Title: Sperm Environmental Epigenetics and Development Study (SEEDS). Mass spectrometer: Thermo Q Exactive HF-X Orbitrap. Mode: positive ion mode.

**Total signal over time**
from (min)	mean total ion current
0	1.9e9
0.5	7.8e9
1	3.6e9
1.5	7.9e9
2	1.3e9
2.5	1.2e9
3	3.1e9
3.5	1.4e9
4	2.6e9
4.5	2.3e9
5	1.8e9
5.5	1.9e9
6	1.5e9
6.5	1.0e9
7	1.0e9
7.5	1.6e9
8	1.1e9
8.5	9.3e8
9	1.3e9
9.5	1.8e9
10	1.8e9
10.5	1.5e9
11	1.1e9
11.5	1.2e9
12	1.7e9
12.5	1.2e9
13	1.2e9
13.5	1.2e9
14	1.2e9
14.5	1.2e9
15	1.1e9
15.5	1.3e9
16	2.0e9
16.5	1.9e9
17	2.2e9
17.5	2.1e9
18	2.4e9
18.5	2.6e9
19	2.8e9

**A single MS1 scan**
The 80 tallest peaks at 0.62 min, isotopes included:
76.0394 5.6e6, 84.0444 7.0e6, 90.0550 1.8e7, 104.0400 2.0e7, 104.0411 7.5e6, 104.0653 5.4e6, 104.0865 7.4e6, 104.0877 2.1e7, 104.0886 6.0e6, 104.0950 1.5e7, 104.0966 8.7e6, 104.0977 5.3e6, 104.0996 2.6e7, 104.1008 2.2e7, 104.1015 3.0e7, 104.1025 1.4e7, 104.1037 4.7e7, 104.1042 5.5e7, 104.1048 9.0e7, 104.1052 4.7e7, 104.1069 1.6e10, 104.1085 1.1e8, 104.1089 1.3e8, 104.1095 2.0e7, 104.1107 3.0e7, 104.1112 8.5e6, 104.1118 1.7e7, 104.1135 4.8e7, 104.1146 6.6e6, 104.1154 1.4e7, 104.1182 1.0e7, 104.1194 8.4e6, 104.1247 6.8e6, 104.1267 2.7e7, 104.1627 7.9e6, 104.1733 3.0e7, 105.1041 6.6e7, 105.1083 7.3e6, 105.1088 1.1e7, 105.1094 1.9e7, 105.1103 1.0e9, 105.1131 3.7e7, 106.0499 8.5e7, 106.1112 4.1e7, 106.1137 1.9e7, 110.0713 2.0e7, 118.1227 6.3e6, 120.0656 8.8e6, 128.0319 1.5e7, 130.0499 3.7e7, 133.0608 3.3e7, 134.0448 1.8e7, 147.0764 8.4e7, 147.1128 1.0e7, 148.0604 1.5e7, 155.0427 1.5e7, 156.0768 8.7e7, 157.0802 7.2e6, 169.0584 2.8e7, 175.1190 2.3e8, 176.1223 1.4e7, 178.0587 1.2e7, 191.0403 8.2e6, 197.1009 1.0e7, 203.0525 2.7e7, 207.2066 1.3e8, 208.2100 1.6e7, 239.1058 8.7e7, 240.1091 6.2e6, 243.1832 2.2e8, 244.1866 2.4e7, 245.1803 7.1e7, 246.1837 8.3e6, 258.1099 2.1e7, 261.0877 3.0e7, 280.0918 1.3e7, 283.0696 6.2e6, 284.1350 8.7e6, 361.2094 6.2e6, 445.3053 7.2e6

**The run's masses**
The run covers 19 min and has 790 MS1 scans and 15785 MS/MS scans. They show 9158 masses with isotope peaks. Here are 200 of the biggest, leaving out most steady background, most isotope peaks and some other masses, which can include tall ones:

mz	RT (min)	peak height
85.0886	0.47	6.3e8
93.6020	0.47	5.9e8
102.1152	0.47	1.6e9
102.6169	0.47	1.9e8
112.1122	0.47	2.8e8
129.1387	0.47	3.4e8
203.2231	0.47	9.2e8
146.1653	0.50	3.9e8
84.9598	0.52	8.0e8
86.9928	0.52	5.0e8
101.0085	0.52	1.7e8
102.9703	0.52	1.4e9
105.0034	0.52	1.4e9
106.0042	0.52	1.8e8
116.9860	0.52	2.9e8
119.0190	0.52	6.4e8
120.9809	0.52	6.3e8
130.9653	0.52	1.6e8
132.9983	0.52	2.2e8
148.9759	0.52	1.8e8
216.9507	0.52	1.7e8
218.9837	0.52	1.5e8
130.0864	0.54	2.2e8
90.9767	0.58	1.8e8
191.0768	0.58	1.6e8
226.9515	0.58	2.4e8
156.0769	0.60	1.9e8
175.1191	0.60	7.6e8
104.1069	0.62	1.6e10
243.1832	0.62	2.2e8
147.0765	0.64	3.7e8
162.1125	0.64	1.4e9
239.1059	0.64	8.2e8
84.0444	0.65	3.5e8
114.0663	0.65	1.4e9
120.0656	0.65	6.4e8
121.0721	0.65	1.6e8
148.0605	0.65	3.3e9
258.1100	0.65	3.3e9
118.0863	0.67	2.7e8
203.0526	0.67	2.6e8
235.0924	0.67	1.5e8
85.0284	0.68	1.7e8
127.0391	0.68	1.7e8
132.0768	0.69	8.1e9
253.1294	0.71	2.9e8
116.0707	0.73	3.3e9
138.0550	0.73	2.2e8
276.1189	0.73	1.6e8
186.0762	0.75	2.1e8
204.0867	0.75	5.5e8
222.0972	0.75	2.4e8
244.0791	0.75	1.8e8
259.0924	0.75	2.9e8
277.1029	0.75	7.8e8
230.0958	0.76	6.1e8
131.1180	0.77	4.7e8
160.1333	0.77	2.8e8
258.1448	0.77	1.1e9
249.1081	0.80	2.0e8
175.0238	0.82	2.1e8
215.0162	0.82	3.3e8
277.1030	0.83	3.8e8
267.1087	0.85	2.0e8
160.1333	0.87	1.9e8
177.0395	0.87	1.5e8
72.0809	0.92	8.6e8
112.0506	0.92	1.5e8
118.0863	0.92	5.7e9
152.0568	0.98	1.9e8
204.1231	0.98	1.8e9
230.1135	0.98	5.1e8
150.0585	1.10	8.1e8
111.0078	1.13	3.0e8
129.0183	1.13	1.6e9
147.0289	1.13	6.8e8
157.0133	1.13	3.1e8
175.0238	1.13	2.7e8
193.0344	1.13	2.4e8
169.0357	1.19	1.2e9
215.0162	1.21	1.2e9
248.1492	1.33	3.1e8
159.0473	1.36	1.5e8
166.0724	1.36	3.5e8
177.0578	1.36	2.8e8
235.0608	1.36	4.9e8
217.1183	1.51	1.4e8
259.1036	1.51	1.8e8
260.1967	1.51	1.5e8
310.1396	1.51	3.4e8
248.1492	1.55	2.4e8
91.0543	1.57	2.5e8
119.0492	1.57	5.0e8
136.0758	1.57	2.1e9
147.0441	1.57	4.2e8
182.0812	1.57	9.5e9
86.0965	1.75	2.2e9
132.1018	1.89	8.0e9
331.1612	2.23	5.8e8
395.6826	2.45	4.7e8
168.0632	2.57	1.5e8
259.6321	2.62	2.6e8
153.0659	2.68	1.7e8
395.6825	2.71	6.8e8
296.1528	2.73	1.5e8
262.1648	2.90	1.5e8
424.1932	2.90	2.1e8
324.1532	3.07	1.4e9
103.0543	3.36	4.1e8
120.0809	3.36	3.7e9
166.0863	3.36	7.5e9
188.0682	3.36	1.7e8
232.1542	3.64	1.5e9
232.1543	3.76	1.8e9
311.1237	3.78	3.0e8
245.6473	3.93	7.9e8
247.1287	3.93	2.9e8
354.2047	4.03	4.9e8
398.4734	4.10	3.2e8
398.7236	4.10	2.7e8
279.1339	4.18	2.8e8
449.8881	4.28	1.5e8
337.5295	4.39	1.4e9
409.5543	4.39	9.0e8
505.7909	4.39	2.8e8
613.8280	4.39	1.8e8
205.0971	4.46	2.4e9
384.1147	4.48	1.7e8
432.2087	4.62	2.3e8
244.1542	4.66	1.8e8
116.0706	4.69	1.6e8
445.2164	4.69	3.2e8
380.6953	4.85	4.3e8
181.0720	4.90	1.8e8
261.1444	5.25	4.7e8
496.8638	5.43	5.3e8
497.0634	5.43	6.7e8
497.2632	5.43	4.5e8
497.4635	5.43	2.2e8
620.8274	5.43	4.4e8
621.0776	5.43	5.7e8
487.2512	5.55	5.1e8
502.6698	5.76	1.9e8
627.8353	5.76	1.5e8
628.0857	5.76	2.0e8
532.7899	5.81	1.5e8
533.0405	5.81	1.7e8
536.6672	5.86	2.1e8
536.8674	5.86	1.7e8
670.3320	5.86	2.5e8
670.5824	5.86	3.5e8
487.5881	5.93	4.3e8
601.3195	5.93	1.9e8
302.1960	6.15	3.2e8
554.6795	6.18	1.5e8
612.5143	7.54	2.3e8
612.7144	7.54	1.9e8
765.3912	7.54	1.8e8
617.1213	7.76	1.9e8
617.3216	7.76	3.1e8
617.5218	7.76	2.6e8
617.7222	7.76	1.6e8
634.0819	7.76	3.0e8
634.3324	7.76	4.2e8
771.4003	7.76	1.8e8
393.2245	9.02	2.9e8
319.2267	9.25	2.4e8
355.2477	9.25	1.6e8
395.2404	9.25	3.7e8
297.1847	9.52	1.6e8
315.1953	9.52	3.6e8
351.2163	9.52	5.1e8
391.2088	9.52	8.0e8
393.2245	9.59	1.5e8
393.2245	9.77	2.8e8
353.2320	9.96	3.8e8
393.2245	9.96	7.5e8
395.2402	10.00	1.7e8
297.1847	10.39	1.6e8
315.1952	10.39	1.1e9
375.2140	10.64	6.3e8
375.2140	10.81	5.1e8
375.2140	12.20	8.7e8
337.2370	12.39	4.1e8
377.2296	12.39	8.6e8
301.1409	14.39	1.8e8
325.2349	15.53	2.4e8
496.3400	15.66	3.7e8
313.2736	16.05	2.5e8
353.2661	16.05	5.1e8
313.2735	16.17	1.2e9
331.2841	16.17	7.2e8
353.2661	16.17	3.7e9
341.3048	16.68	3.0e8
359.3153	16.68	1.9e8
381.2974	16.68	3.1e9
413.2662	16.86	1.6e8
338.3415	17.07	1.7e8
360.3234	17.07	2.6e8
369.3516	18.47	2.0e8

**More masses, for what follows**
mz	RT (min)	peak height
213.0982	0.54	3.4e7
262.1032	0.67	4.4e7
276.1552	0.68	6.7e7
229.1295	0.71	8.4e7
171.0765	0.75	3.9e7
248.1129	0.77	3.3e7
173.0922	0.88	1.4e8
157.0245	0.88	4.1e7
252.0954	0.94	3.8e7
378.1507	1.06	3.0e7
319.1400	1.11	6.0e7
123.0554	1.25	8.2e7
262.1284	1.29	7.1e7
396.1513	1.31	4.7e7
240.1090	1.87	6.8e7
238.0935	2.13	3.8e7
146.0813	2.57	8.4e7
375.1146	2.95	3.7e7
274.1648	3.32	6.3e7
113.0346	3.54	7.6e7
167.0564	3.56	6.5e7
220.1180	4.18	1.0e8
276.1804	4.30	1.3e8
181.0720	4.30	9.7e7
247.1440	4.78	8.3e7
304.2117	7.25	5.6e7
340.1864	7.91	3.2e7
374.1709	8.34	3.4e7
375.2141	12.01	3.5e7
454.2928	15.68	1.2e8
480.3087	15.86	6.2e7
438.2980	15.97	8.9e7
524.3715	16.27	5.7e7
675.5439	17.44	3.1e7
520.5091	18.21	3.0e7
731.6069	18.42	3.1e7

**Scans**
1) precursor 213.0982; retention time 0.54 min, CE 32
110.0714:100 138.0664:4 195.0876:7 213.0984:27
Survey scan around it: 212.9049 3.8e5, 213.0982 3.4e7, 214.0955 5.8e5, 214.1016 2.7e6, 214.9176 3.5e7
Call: Tentatively Histidylglycine, NC(Cc1c[nH]cn1)C(=O)NCC(=O)O or a related isomer (C8H12N4O3, [M+H]+). (p = 0.68). Class: Carboxylic acids and derivatives.
Peak assignments: 213.0984 = C8H13N4O3+ precursor; 195.0876 = C8H11N4O2+; 138.0664 = C6H8N3O+; 110.0714 = C5H8N3+

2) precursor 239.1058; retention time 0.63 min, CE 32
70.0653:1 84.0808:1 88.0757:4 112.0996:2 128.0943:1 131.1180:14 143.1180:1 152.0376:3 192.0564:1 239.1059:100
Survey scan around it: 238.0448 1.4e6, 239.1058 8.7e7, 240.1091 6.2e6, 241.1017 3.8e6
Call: Putatively 4-(2-Hydroxyethyl)-1-piperazineethanesulfonic acid (C8H18N2O4S, [M+H]+): O=S(=O)([O-])CCN1CC[NH+](CCO)CC1. (Diazinanes).
Peak assignments: 239.1059 = C8H19N2O4S+ precursor; 152.0376 = C4H10NO3S+; 143.1180 = C7H15N2O+; 131.1180 = C6H15N2O+; 88.0757 = C4H10NO+; 84.0808 = C5H10N+; 70.0653 = C4H8N+

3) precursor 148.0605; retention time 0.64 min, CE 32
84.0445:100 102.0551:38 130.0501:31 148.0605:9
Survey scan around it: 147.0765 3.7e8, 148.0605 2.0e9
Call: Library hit: glutamic acid; C5H9NO4; [M+H]+; NC(CCC(=O)O)C(=O)O. Compound class: Organic acids and derivatives > Carboxylic acids and derivatives.
Peak assignments: 148.0605 = C5H10NO4+ precursor; 130.0501 = C5H8NO3+; 102.0551 = C4H8NO2+; 84.0445 = C4H6NO+

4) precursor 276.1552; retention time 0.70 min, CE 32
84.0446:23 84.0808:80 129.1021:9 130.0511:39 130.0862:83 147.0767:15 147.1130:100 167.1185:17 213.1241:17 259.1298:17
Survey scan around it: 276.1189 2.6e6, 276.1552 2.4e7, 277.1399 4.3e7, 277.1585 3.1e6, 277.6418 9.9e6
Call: [M+H]+ of C11H21N3O5; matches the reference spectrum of NC(CCCCNC(=O)CCC(N)C(=O)O)C(=O)O. Belongs to Carboxylic acids and derivatives.
Peak assignments: 259.1298 = C11H19N2O5+; 213.1241 = C10H17N2O3+; 167.1185 = C9H15N2O+; 147.1130 = C6H15N2O2+; 130.0862 = C6H12NO2+; 129.1021 = C6H13N2O+; 84.0808 = C5H10N+; 84.0446 = C4H6NO+

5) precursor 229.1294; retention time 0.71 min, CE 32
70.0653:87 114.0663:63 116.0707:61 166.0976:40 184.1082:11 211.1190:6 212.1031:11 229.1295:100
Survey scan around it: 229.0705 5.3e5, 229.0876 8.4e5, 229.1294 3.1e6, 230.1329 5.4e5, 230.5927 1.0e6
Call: Neutral formula C9H16N4O3 ([M+H]+); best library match N(delta)-(5-Methyl-4-oxo-2-imidazolin-2-yl)ornithine, SMILES CC1N=C(NCCCC(N)C(=O)O)NC1=O. The isomer Cc1[nH]c(NCCCC(N)C(=O)O)nc1O fits about as well. (Carboxylic acids and derivatives).
Peak assignments: 229.1295 = C9H17N4O3+ precursor; 212.1031 = C9H14N3O3+; 211.1190 = C9H15N4O2+; 184.1082 = C8H14N3O2+; 166.0976 = C8H12N3O+; 116.0707 = C5H10NO2+; 114.0663 = C4H8N3O+; 70.0653 = C4H8N+

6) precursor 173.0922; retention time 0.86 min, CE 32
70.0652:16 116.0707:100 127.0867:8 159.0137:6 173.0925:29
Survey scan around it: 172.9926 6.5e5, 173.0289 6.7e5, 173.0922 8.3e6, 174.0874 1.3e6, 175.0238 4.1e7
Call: [M+H]+ of C7H12N2O3: Glycyl-L-proline, NCC(=O)N1CCCC1C(=O)O, or an isomer much like it. (p = 0.90). Class: Carboxylic acids and derivatives.
Peak assignments: 173.0925 = C7H13N2O3+ precursor; 127.0867 = C6H11N2O+; 116.0707 = C5H10NO2+; 70.0652 = C4H8N+

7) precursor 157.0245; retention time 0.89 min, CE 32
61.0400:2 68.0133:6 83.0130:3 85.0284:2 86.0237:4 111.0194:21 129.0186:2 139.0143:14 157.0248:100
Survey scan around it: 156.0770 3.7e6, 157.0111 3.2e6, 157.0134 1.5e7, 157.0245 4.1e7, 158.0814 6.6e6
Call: Putatively Orotic acid (C5H4N2O4, [M+H]+): O=C(O)c1cc(O)nc(O)n1 Regioisomers cannot be ruled out by MS2. Compound class: Organoheterocyclic compounds / Diazines.
Peak assignments: 157.0248 = C5H5N2O4+ precursor; 139.0143 = C5H3N2O3+; 111.0194 = C4H3N2O2+; 86.0237 = C3H4NO2+; 68.0133 = C3H2NO+

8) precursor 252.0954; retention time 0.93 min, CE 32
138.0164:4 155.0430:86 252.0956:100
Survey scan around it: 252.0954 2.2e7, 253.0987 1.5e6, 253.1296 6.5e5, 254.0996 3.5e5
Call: [M+Na]+ of C9H15N3O4; probably prolylasparagine, NC(=O)CC(NC(=O)C1CCCN1)C(=O)O or a near isomer. (p = 0.75).
Peak assignments: 252.0956 = C9H15N3NaO4+ precursor; 155.0430 = C4H8N2NaO3+; 138.0164 = C4H5NNaO3+

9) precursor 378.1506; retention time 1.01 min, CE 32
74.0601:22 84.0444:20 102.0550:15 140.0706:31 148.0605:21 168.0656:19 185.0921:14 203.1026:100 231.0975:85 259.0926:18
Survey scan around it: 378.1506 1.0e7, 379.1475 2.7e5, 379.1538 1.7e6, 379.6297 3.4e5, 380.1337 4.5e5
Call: Tentatively Thr-Glu-Glu, CC(O)C(N)C(=O)NC(CCC(=O)O)C(=O)NC(CCC(=O)O)C(=O)O or a related isomer (C14H23N3O9, [M+H]+). (p = 0.52).
Ranked candidates for C14H23N3O9 [M+H]+: 0.35 Thr-Glu-Glu, CC(O)C(N)C(=O)NC(CCC(=O)O)C(=O)NC(CCC(=O)O)C(=O)O; 0.65 none of these
Peak assignments: 259.0926 = C10H15N2O6+; 231.0975 = C9H15N2O5+; 203.1026 = C8H15N2O4+; 185.0921 = C8H13N2O3+; 168.0656 = C8H10NO3+; 148.0605 = C5H10NO4+; 140.0706 = C7H10NO2+; 102.0550 = C4H8NO2+; 84.0444 = C4H6NO+; 74.0601 = C3H8NO+

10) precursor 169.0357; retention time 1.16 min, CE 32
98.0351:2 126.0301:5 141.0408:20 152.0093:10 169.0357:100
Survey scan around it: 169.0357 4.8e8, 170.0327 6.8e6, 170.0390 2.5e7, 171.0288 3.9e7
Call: Neutral formula C5H4N4O3 ([M+H]+); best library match Uric acid, SMILES O=c1[nH]c(=O)c2[nH]c(=O)[nH]c2[nH]1. Compound class: Organoheterocyclic compounds / Imidazopyrimidines.
Peak assignments: 169.0357 = C5H5N4O3+ precursor; 141.0408 = C4H5N4O2+; 126.0301 = C4H4N3O2+; 98.0351 = C3H4N3O+

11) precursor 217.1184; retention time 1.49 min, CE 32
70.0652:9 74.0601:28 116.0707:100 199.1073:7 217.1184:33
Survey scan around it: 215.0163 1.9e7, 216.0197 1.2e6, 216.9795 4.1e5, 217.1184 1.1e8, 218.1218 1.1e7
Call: Neutral formula C9H16N2O4 ([M+H]+); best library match H-thr-pro-oh, SMILES O=C(C(N)C(C)O)N1CCCC1C(=O)O. No standard was run, so an isomer is possible. Belongs to Organic acids and derivatives / Carboxylic acids and derivatives.
Peak assignments: 217.1184 = C9H17N2O4+ precursor; 199.1073 = C9H15N2O3+; 116.0707 = C5H10NO2+; 74.0601 = C3H8NO+; 70.0652 = C4H8N+ pyrrolinium (proline/pyrrolidine immonium)

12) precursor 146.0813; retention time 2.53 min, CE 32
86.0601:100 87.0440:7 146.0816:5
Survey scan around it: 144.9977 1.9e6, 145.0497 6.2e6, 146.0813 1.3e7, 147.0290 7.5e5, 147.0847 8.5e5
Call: [M+H]+ of C6H11NO3, probably 4-acetamidobutanoate, CC(=O)NCCCC(=O)O. (p = 0.75).
Ranked candidates for C6H11NO3 [M+H]+: 0.75 4-acetamidobutanoate, CC(=O)NCCCC(=O)O; 0.25 none of these
Peak assignments: 146.0816 = C6H12NO3+ precursor; 87.0440 = C4H7O2+; 86.0601 = C4H8NO+

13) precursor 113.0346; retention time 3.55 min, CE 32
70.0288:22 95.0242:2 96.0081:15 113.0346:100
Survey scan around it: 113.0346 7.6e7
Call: [M+H]+ of C4H4N2O2; probably Uracil, O=c1cc[nH]c(=O)[nH]1 or a near isomer. (p = 0.80). Class: Diazines.
Ranked candidates for C4H4N2O2 [M+H]+: 0.40 Uracil, O=c1cc[nH]c(=O)[nH]1; 0.60 none of these
Peak assignments: 113.0346 = C4H5N2O2+ precursor; 96.0081 = C4H2NO2+; 95.0242 = C4H3N2O+; 70.0288 = C3H4NO+

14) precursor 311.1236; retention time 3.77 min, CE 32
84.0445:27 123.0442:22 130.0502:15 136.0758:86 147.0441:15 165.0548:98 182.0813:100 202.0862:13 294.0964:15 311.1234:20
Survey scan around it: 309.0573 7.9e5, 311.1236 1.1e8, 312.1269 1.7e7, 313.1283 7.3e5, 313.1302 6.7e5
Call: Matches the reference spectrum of Glutamyltyrosine. Formula C14H18N2O6, ion [M+H]+, structure NC(CCC(=O)NC(Cc1ccc(O)cc1)C(=O)O)C(=O)O. Belongs to Organic acids and derivatives > Carboxylic acids and derivatives.
Peak assignments: 311.1234 = C14H19N2O6+ precursor; 294.0964 = C14H16NO6+; 202.0862 = C12H12NO2+; 182.0813 = C9H12NO3+; 165.0548 = C9H9O3+; 147.0441 = C9H7O2+; 136.0758 = C8H10NO+ tyrosine immonium; 130.0502 = C5H8NO3+; 123.0442 = C7H7O2+; 84.0445 = C4H6NO+

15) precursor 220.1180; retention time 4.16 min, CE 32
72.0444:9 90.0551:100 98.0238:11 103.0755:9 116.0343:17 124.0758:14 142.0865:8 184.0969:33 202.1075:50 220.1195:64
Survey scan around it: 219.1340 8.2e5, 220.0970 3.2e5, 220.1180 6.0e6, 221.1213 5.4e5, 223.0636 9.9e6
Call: pantothenic acid, C9H17NO5, [M+H]+, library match (level 2). SMILES CC(C)(CO)C(O)C(=O)NCCC(=O)O. (Organooxygen compounds).
Peak assignments: 220.1195 = C9H18NO5+ precursor; 202.1075 = C9H16NO4+; 184.0969 = C9H14NO3+; 142.0865 = C7H12NO2+; 124.0758 = C7H10NO+; 116.0343 = C4H6NO3+; 103.0755 = C5H11O2+; 98.0238 = C4H4NO2+; 90.0551 = C3H8NO2+; 72.0444 = C3H6NO+

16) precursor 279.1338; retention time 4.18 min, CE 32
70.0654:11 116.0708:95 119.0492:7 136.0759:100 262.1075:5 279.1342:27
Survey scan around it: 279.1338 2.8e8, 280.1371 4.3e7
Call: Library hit: tyrosyl-proline; C14H18N2O4; [M+H]+; NC(Cc1ccc(O)cc1)C(=O)N1CCCC1C(=O)O. No standard was run, so an isomer is possible. Class: Carboxylic acids and derivatives.
Peak assignments: 279.1342 = C14H19N2O4+ precursor; 262.1075 = C14H16NO4+; 136.0759 = C8H10NO+ tyrosine immonium; 119.0492 = C8H7O+; 116.0708 = C5H10NO2+; 70.0654 = C4H8N+ pyrrolinium (proline/pyrrolidine immonium)

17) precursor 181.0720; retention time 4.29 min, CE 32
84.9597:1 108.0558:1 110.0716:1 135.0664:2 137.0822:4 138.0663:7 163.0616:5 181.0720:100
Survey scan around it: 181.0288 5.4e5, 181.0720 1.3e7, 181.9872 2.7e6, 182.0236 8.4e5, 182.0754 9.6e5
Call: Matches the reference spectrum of Theobromine. Formula C7H8N4O2, ion [M+H]+, structure Cn1cnc2c1c(=O)[nH]c(=O)n2C. Class: Organoheterocyclic compounds > Imidazopyrimidines.
Peak assignments: 181.0720 = C7H9N4O2+ precursor; 163.0616 = C7H7N4O+; 138.0663 = C6H8N3O+; 137.0822 = C6H9N4+; 135.0664 = C6H7N4+; 110.0716 = C5H8N3+; 108.0558 = C5H6N3+

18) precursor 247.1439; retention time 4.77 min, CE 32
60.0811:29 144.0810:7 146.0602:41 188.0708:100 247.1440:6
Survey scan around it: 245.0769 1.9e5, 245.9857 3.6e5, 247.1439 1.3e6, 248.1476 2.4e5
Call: Neutral formula C14H18N2O2 ([M+H]+); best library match Hypaphorine, SMILES C[N+](C)(C)C(Cc1c[nH]c2ccccc12)C(=O)[O-]. Belongs to Organic acids and derivatives / Carboxylic acids and derivatives.
Peak assignments: 247.1440 = C14H19N2O2+ precursor; 188.0708 = C11H10NO2+; 146.0602 = C9H8NO+; 144.0810 = C10H10N+; 60.0811 = C3H10N+ protonated trimethylamine

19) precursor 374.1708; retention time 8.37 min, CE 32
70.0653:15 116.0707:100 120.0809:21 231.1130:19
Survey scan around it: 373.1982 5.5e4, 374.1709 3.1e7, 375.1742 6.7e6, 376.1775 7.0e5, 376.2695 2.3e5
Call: Tentatively O=C1CCC(C(=O)NC(Cc2ccccc2)C(=O)N2CCCC2C(=O)O)N1 or a related isomer (C19H23N3O5, [M+H]+). (p = 0.62).
Peak assignments: 231.1130 = C13H15N2O2+; 120.0809 = C8H10N+; 116.0707 = C5H10NO2+; 70.0653 = C4H8N+

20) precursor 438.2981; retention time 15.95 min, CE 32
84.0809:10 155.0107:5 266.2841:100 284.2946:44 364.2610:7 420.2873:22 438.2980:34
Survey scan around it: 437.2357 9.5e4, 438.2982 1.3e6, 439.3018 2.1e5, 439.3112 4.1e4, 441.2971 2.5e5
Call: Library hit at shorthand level: LPE O-16:1 | C21H44NO6P | [M+H]+. The chain is known only by its carbons and double bonds. Belongs to ether lysophosphatidylethanolamine.
Peak assignments: 438.2980 = C21H45NO6P+ precursor; 420.2873 = C21H43NO5P+; 364.2610 = C18H39NO4P+; 284.2946 = C18H38NO+; 266.2841 = C18H36N+; 155.0107 = C3H8O5P+; 84.0809 = C5H10N+

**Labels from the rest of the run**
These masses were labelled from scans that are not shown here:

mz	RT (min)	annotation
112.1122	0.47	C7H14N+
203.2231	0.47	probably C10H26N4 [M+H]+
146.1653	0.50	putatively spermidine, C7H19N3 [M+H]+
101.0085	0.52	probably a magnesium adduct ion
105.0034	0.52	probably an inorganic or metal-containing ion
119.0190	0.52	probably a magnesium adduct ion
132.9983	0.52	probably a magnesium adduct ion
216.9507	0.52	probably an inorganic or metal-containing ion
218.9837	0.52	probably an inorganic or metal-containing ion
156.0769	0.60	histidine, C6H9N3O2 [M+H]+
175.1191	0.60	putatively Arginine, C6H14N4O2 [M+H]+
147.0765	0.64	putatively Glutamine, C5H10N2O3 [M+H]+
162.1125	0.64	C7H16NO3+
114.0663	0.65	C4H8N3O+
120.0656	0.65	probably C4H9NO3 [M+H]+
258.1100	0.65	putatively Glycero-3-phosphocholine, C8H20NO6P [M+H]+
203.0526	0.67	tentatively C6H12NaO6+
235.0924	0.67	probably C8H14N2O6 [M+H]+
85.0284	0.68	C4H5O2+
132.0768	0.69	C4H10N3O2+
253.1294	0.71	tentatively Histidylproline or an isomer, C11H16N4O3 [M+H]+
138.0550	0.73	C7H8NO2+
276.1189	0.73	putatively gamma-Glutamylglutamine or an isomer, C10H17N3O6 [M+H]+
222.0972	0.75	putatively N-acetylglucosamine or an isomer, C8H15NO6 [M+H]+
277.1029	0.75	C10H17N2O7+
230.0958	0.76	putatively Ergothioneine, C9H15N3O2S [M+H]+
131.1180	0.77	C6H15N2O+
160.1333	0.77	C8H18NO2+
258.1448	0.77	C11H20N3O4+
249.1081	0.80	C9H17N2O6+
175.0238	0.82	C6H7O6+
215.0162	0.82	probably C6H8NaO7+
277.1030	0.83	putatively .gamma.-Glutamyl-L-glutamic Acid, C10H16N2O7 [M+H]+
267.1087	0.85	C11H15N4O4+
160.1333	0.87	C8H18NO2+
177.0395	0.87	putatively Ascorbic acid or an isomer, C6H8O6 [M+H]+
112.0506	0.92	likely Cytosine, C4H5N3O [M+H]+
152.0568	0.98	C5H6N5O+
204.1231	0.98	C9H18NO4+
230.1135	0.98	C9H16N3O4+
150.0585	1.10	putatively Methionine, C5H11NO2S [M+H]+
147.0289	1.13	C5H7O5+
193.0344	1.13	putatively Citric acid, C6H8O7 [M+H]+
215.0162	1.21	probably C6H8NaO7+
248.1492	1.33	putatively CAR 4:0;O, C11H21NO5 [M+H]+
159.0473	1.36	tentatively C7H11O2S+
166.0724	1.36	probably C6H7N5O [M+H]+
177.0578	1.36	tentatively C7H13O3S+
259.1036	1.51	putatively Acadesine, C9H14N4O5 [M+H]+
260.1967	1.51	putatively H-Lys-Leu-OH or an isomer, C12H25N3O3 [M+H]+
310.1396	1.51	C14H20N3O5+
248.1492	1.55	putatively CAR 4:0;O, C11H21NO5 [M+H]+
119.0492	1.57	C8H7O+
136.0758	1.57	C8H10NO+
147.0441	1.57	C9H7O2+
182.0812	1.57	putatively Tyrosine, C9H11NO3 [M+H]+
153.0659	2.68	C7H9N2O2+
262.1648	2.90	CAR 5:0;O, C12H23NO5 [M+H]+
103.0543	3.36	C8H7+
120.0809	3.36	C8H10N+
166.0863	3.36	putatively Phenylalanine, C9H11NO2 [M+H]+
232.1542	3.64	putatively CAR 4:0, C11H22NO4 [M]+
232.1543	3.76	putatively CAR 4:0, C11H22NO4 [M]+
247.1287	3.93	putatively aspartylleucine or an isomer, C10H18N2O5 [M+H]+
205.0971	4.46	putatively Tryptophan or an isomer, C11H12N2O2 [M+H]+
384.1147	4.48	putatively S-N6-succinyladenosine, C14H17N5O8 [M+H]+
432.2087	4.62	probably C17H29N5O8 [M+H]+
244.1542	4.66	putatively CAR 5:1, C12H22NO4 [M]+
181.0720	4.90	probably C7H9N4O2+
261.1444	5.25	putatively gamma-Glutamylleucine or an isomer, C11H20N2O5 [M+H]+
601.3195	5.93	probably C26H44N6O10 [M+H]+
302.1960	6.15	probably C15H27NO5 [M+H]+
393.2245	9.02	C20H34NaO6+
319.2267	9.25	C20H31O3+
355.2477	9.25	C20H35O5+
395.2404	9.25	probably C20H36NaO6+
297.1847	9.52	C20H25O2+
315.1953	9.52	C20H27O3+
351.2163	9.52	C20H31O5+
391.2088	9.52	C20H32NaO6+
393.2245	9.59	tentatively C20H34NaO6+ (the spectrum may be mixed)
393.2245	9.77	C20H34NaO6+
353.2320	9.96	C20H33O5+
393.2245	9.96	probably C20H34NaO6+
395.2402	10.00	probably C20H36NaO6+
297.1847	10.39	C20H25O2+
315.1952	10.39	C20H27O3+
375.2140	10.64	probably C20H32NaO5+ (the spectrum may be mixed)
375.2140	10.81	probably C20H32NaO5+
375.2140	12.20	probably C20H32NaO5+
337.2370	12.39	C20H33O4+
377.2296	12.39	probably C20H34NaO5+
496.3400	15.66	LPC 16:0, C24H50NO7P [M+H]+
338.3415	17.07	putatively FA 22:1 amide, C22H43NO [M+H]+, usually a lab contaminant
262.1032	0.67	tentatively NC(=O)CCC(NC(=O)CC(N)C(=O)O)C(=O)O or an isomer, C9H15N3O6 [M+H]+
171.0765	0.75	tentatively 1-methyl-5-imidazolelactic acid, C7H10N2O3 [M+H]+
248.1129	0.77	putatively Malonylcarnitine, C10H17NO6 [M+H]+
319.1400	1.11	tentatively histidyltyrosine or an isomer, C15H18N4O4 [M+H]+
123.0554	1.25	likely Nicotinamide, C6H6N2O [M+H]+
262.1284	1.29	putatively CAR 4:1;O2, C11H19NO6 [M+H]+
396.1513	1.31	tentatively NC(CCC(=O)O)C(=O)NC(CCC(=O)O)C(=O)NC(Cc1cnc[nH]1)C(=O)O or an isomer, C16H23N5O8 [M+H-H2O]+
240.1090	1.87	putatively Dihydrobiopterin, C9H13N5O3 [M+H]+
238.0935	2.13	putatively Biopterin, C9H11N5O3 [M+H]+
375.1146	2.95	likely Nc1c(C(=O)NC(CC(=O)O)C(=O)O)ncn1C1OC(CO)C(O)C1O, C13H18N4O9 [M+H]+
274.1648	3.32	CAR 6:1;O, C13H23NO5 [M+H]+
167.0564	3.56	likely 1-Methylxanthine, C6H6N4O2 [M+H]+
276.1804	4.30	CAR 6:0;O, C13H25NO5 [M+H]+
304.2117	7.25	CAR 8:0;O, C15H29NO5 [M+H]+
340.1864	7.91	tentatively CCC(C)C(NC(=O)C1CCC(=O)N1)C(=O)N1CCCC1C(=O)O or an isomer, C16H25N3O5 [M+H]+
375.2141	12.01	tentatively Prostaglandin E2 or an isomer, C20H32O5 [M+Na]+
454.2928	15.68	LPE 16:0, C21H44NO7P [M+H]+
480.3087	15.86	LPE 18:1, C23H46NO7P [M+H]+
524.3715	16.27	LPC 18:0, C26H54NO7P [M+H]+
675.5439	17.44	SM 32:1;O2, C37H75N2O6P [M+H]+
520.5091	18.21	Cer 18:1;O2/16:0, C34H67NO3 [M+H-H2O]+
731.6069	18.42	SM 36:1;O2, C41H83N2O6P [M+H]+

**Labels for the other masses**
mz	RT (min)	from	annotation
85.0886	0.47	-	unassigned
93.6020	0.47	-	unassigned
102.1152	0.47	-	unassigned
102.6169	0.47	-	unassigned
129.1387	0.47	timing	probably [M+H-NH3]+ of the molecule that gives 146.1653 (putatively spermidine)
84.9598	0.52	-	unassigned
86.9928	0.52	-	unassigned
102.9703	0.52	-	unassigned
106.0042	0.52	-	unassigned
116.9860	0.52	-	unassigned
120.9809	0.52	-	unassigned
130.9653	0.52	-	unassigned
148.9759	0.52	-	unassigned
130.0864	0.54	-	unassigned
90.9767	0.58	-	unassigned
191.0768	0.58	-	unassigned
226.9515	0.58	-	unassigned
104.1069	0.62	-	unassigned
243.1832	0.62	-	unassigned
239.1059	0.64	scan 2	putatively 4-(2-Hydroxyethyl)-1-piperazineethanesulfonic acid, C8H18N2O4S [M+H]+, usually a lab contaminant
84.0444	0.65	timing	probably an in-source fragment of the molecule that gives 148.0605 (putatively glutamic acid)
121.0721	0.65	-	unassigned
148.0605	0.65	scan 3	putatively glutamic acid, C5H9NO4 [M+H]+
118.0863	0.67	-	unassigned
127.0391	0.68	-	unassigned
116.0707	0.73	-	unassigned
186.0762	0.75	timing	probably [M+H-2H2O]+ of the molecule that gives 222.0972 (putatively N-acetylglucosamine or an isomer)
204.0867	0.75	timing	probably [M+H-H2O]+ of the molecule that gives 222.0972 (putatively N-acetylglucosamine or an isomer)
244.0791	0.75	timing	probably [M+Na]+ of the molecule that gives 222.0972 (putatively N-acetylglucosamine or an isomer)
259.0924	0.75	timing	probably [M+H-NH3]+ of the molecule that gives 276.1189 (putatively gamma-Glutamylglutamine or an isomer)
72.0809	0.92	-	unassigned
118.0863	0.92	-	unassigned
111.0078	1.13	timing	probably [M+H-2H2O]+ of the molecule that gives 147.0289 (C5H6O5)
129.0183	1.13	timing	probably [M+H-H2O]+ of the molecule that gives 147.0289 (C5H6O5)
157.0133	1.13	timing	probably [M+H-2H2O]+ of the molecule that gives 193.0344 (putatively Citric acid)
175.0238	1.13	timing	probably [M+H-H2O]+ of the molecule that gives 193.0344 (putatively Citric acid)
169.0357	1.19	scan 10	putatively Uric acid, C5H4N4O3 [M+H]+
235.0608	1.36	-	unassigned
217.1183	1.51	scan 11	putatively H-thr-pro-oh, C9H16N2O4 [M+H]+
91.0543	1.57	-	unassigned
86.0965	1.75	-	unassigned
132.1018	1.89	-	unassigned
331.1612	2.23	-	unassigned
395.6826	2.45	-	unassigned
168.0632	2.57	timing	probably [M+Na]+ of the molecule that gives 146.0813 (likely 4-acetamidobutanoate)
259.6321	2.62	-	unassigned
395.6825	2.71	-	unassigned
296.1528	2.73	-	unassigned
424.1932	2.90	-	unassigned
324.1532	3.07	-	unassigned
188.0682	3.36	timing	probably [M+Na]+ of the molecule that gives 166.0863 (putatively Phenylalanine)
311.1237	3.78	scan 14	putatively Glutamyltyrosine, C14H18N2O6 [M+H]+
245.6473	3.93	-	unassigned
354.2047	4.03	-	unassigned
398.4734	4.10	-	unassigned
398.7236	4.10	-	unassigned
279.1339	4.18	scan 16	putatively tyrosyl-proline, C14H18N2O4 [M+H]+
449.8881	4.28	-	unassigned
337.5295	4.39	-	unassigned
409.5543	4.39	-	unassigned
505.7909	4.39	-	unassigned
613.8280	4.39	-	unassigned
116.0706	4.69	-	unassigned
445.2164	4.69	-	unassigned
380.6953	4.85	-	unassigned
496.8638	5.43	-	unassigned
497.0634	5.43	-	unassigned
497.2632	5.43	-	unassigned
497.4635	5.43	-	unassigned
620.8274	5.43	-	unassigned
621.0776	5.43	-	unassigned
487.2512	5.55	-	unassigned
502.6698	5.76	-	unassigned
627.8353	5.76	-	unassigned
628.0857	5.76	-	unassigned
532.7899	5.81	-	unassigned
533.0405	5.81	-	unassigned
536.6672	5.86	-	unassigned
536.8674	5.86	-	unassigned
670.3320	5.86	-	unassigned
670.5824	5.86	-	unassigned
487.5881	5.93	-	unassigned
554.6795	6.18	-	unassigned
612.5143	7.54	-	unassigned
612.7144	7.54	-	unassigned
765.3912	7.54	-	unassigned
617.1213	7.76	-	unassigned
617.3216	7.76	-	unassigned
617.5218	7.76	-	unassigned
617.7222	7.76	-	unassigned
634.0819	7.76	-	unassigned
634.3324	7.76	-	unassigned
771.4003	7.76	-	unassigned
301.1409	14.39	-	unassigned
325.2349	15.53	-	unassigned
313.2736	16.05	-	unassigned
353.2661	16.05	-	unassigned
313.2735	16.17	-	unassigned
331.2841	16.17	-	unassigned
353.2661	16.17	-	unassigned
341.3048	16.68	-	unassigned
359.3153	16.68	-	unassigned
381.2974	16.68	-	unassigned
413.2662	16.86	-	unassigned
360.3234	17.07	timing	probably [M+Na]+ of the molecule that gives 338.3415 (putatively FA 22:1 amide), usually a lab contaminant
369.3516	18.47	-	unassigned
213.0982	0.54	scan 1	tentatively Histidylglycine or an isomer, C8H12N4O3 [M+H]+
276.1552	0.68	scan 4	putatively NC(CCCCNC(=O)CCC(N)C(=O)O)C(=O)O, C11H21N3O5 [M+H]+
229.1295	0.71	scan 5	putatively N(delta)-(5-Methyl-4-oxo-2-imidazolin-2-yl)ornithine or an isomer, C9H16N4O3 [M+H]+
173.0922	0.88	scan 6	Glycyl-L-proline or an isomer, C7H12N2O3 [M+H]+
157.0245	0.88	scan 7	putatively Orotic acid, C5H4N2O4 [M+H]+
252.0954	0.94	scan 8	likely prolylasparagine or an isomer, C9H15N3O4 [M+Na]+
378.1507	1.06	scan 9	tentatively Thr-Glu-Glu or an isomer, C14H23N3O9 [M+H]+
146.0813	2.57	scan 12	likely 4-acetamidobutanoate, C6H11NO3 [M+H]+
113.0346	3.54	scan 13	likely Uracil or an isomer, C4H4N2O2 [M+H]+
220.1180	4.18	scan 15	putatively pantothenic acid, C9H17NO5 [M+H]+
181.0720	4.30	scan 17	putatively Theobromine, C7H8N4O2 [M+H]+
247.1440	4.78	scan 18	putatively Hypaphorine, C14H18N2O2 [M+H]+
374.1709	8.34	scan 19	tentatively O=C1CCC(C(=O)NC(Cc2ccccc2)C(=O)N2CCCC2C(=O)O)N1 or an isomer, C19H23N3O5 [M+H]+
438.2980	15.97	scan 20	putatively LPE O-16:1, C21H44NO6P [M+H]+

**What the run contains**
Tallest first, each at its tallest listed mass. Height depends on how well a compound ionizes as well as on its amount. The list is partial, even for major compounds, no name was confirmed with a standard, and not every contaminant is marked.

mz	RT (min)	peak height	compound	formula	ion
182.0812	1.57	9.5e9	putatively Tyrosine	C9H11NO3	[M+H]+
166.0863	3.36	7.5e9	putatively Phenylalanine	C9H11NO2	[M+H]+
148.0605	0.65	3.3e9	putatively glutamic acid	C5H9NO4	[M+H]+
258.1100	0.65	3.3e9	putatively Glycero-3-phosphocholine	C8H20NO6P	[M+H]+
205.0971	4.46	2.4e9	putatively Tryptophan or an isomer	C11H12N2O2	[M+H]+
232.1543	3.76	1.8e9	putatively CAR 4:0	C11H22NO4	[M]+
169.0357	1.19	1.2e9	putatively Uric acid	C5H4N4O3	[M+H]+
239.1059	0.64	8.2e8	putatively 4-(2-Hydroxyethyl)-1-piperazineethanesulfonic acid, usually a lab contaminant	C8H18N2O4S	[M+H]+
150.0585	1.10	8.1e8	putatively Methionine	C5H11NO2S	[M+H]+
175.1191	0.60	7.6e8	putatively Arginine	C6H14N4O2	[M+H]+
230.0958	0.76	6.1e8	putatively Ergothioneine	C9H15N3O2S	[M+H]+
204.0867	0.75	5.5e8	putatively N-acetylglucosamine or an isomer	C8H15NO6	probably [M+H-H2O]+
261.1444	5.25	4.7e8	putatively gamma-Glutamylleucine or an isomer	C11H20N2O5	[M+H]+
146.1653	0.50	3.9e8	putatively spermidine	C7H19N3	[M+H]+
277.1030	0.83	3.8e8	putatively .gamma.-Glutamyl-L-glutamic Acid	C10H16N2O7	[M+H]+
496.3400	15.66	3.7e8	LPC 16:0	C24H50NO7P	[M+H]+
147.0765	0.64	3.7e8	putatively Glutamine	C5H10N2O3	[M+H]+
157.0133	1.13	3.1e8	putatively Citric acid	C6H8O7	probably [M+H-2H2O]+
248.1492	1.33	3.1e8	putatively CAR 4:0;O	C11H21NO5	[M+H]+
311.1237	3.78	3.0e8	putatively Glutamyltyrosine	C14H18N2O6	[M+H]+
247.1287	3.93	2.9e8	putatively aspartylleucine or an isomer	C10H18N2O5	[M+H]+
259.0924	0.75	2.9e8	putatively gamma-Glutamylglutamine or an isomer	C10H17N3O6	probably [M+H-NH3]+
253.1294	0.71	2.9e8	tentatively Histidylproline or an isomer	C11H16N4O3	[M+H]+
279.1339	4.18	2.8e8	putatively tyrosyl-proline	C14H18N2O4	[M+H]+
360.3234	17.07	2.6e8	putatively FA 22:1 amide, usually a lab contaminant	C22H43NO	probably [M+Na]+
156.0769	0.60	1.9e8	histidine	C6H9N3O2	[M+H]+
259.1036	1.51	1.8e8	putatively Acadesine	C9H14N4O5	[M+H]+
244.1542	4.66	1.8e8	putatively CAR 5:1	C12H22NO4	[M]+
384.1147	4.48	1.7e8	putatively S-N6-succinyladenosine	C14H17N5O8	[M+H]+
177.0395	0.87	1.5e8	putatively Ascorbic acid or an isomer	C6H8O6	[M+H]+
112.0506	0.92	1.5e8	likely Cytosine	C4H5N3O	[M+H]+
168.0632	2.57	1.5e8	likely 4-acetamidobutanoate	C6H11NO3	probably [M+Na]+
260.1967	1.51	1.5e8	putatively H-Lys-Leu-OH or an isomer	C12H25N3O3	[M+H]+
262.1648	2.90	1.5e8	CAR 5:0;O	C12H23NO5	[M+H]+
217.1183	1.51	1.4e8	putatively H-thr-pro-oh	C9H16N2O4	[M+H]+
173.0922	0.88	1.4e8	Glycyl-L-proline or an isomer	C7H12N2O3	[M+H]+
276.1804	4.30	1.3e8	CAR 6:0;O	C13H25NO5	[M+H]+
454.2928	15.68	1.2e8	LPE 16:0	C21H44NO7P	[M+H]+
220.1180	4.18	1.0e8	putatively pantothenic acid	C9H17NO5	[M+H]+
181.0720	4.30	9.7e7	putatively Theobromine	C7H8N4O2	[M+H]+
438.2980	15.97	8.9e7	putatively LPE O-16:1	C21H44NO6P	[M+H]+
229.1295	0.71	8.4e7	putatively N(delta)-(5-Methyl-4-oxo-2-imidazolin-2-yl)ornithine or an isomer	C9H16N4O3	[M+H]+
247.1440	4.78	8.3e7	putatively Hypaphorine	C14H18N2O2	[M+H]+
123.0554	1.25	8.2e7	likely Nicotinamide	C6H6N2O	[M+H]+
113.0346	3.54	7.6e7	likely Uracil or an isomer	C4H4N2O2	[M+H]+
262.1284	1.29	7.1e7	putatively CAR 4:1;O2	C11H19NO6	[M+H]+
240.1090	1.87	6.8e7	putatively Dihydrobiopterin	C9H13N5O3	[M+H]+
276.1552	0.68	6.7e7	putatively NC(CCCCNC(=O)CCC(N)C(=O)O)C(=O)O	C11H21N3O5	[M+H]+
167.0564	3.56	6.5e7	likely 1-Methylxanthine	C6H6N4O2	[M+H]+
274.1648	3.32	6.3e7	CAR 6:1;O	C13H23NO5	[M+H]+
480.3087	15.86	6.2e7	LPE 18:1	C23H46NO7P	[M+H]+
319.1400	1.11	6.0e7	tentatively histidyltyrosine or an isomer	C15H18N4O4	[M+H]+
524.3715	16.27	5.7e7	LPC 18:0	C26H54NO7P	[M+H]+
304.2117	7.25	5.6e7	CAR 8:0;O	C15H29NO5	[M+H]+
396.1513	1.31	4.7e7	tentatively NC(CCC(=O)O)C(=O)NC(CCC(=O)O)C(=O)NC(Cc1cnc[nH]1)C(=O)O or an isomer	C16H23N5O8	[M+H-H2O]+
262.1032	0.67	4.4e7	tentatively NC(=O)CCC(NC(=O)CC(N)C(=O)O)C(=O)O or an isomer	C9H15N3O6	[M+H]+
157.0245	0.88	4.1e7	putatively Orotic acid	C5H4N2O4	[M+H]+
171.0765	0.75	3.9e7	tentatively 1-methyl-5-imidazolelactic acid	C7H10N2O3	[M+H]+
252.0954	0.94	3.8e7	likely prolylasparagine or an isomer	C9H15N3O4	[M+Na]+
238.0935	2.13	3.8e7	putatively Biopterin	C9H11N5O3	[M+H]+
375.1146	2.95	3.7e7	likely Nc1c(C(=O)NC(CC(=O)O)C(=O)O)ncn1C1OC(CO)C(O)C1O	C13H18N4O9	[M+H]+
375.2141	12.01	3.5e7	tentatively Prostaglandin E2 or an isomer	C20H32O5	[M+Na]+
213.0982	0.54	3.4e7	tentatively Histidylglycine or an isomer	C8H12N4O3	[M+H]+
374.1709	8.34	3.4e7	tentatively O=C1CCC(C(=O)NC(Cc2ccccc2)C(=O)N2CCCC2C(=O)O)N1 or an isomer	C19H23N3O5	[M+H]+
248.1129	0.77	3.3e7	putatively Malonylcarnitine	C10H17NO6	[M+H]+
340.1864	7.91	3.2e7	tentatively CCC(C)C(NC(=O)C1CCC(=O)N1)C(=O)N1CCCC1C(=O)O or an isomer	C16H25N3O5	[M+H]+
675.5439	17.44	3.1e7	SM 32:1;O2	C37H75N2O6P	[M+H]+
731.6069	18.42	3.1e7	SM 36:1;O2	C41H83N2O6P	[M+H]+
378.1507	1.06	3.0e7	tentatively Thr-Glu-Glu or an isomer	C14H23N3O9	[M+H]+
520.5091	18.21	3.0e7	Cer 18:1;O2/16:0	C34H67NO3	[M+H-H2O]+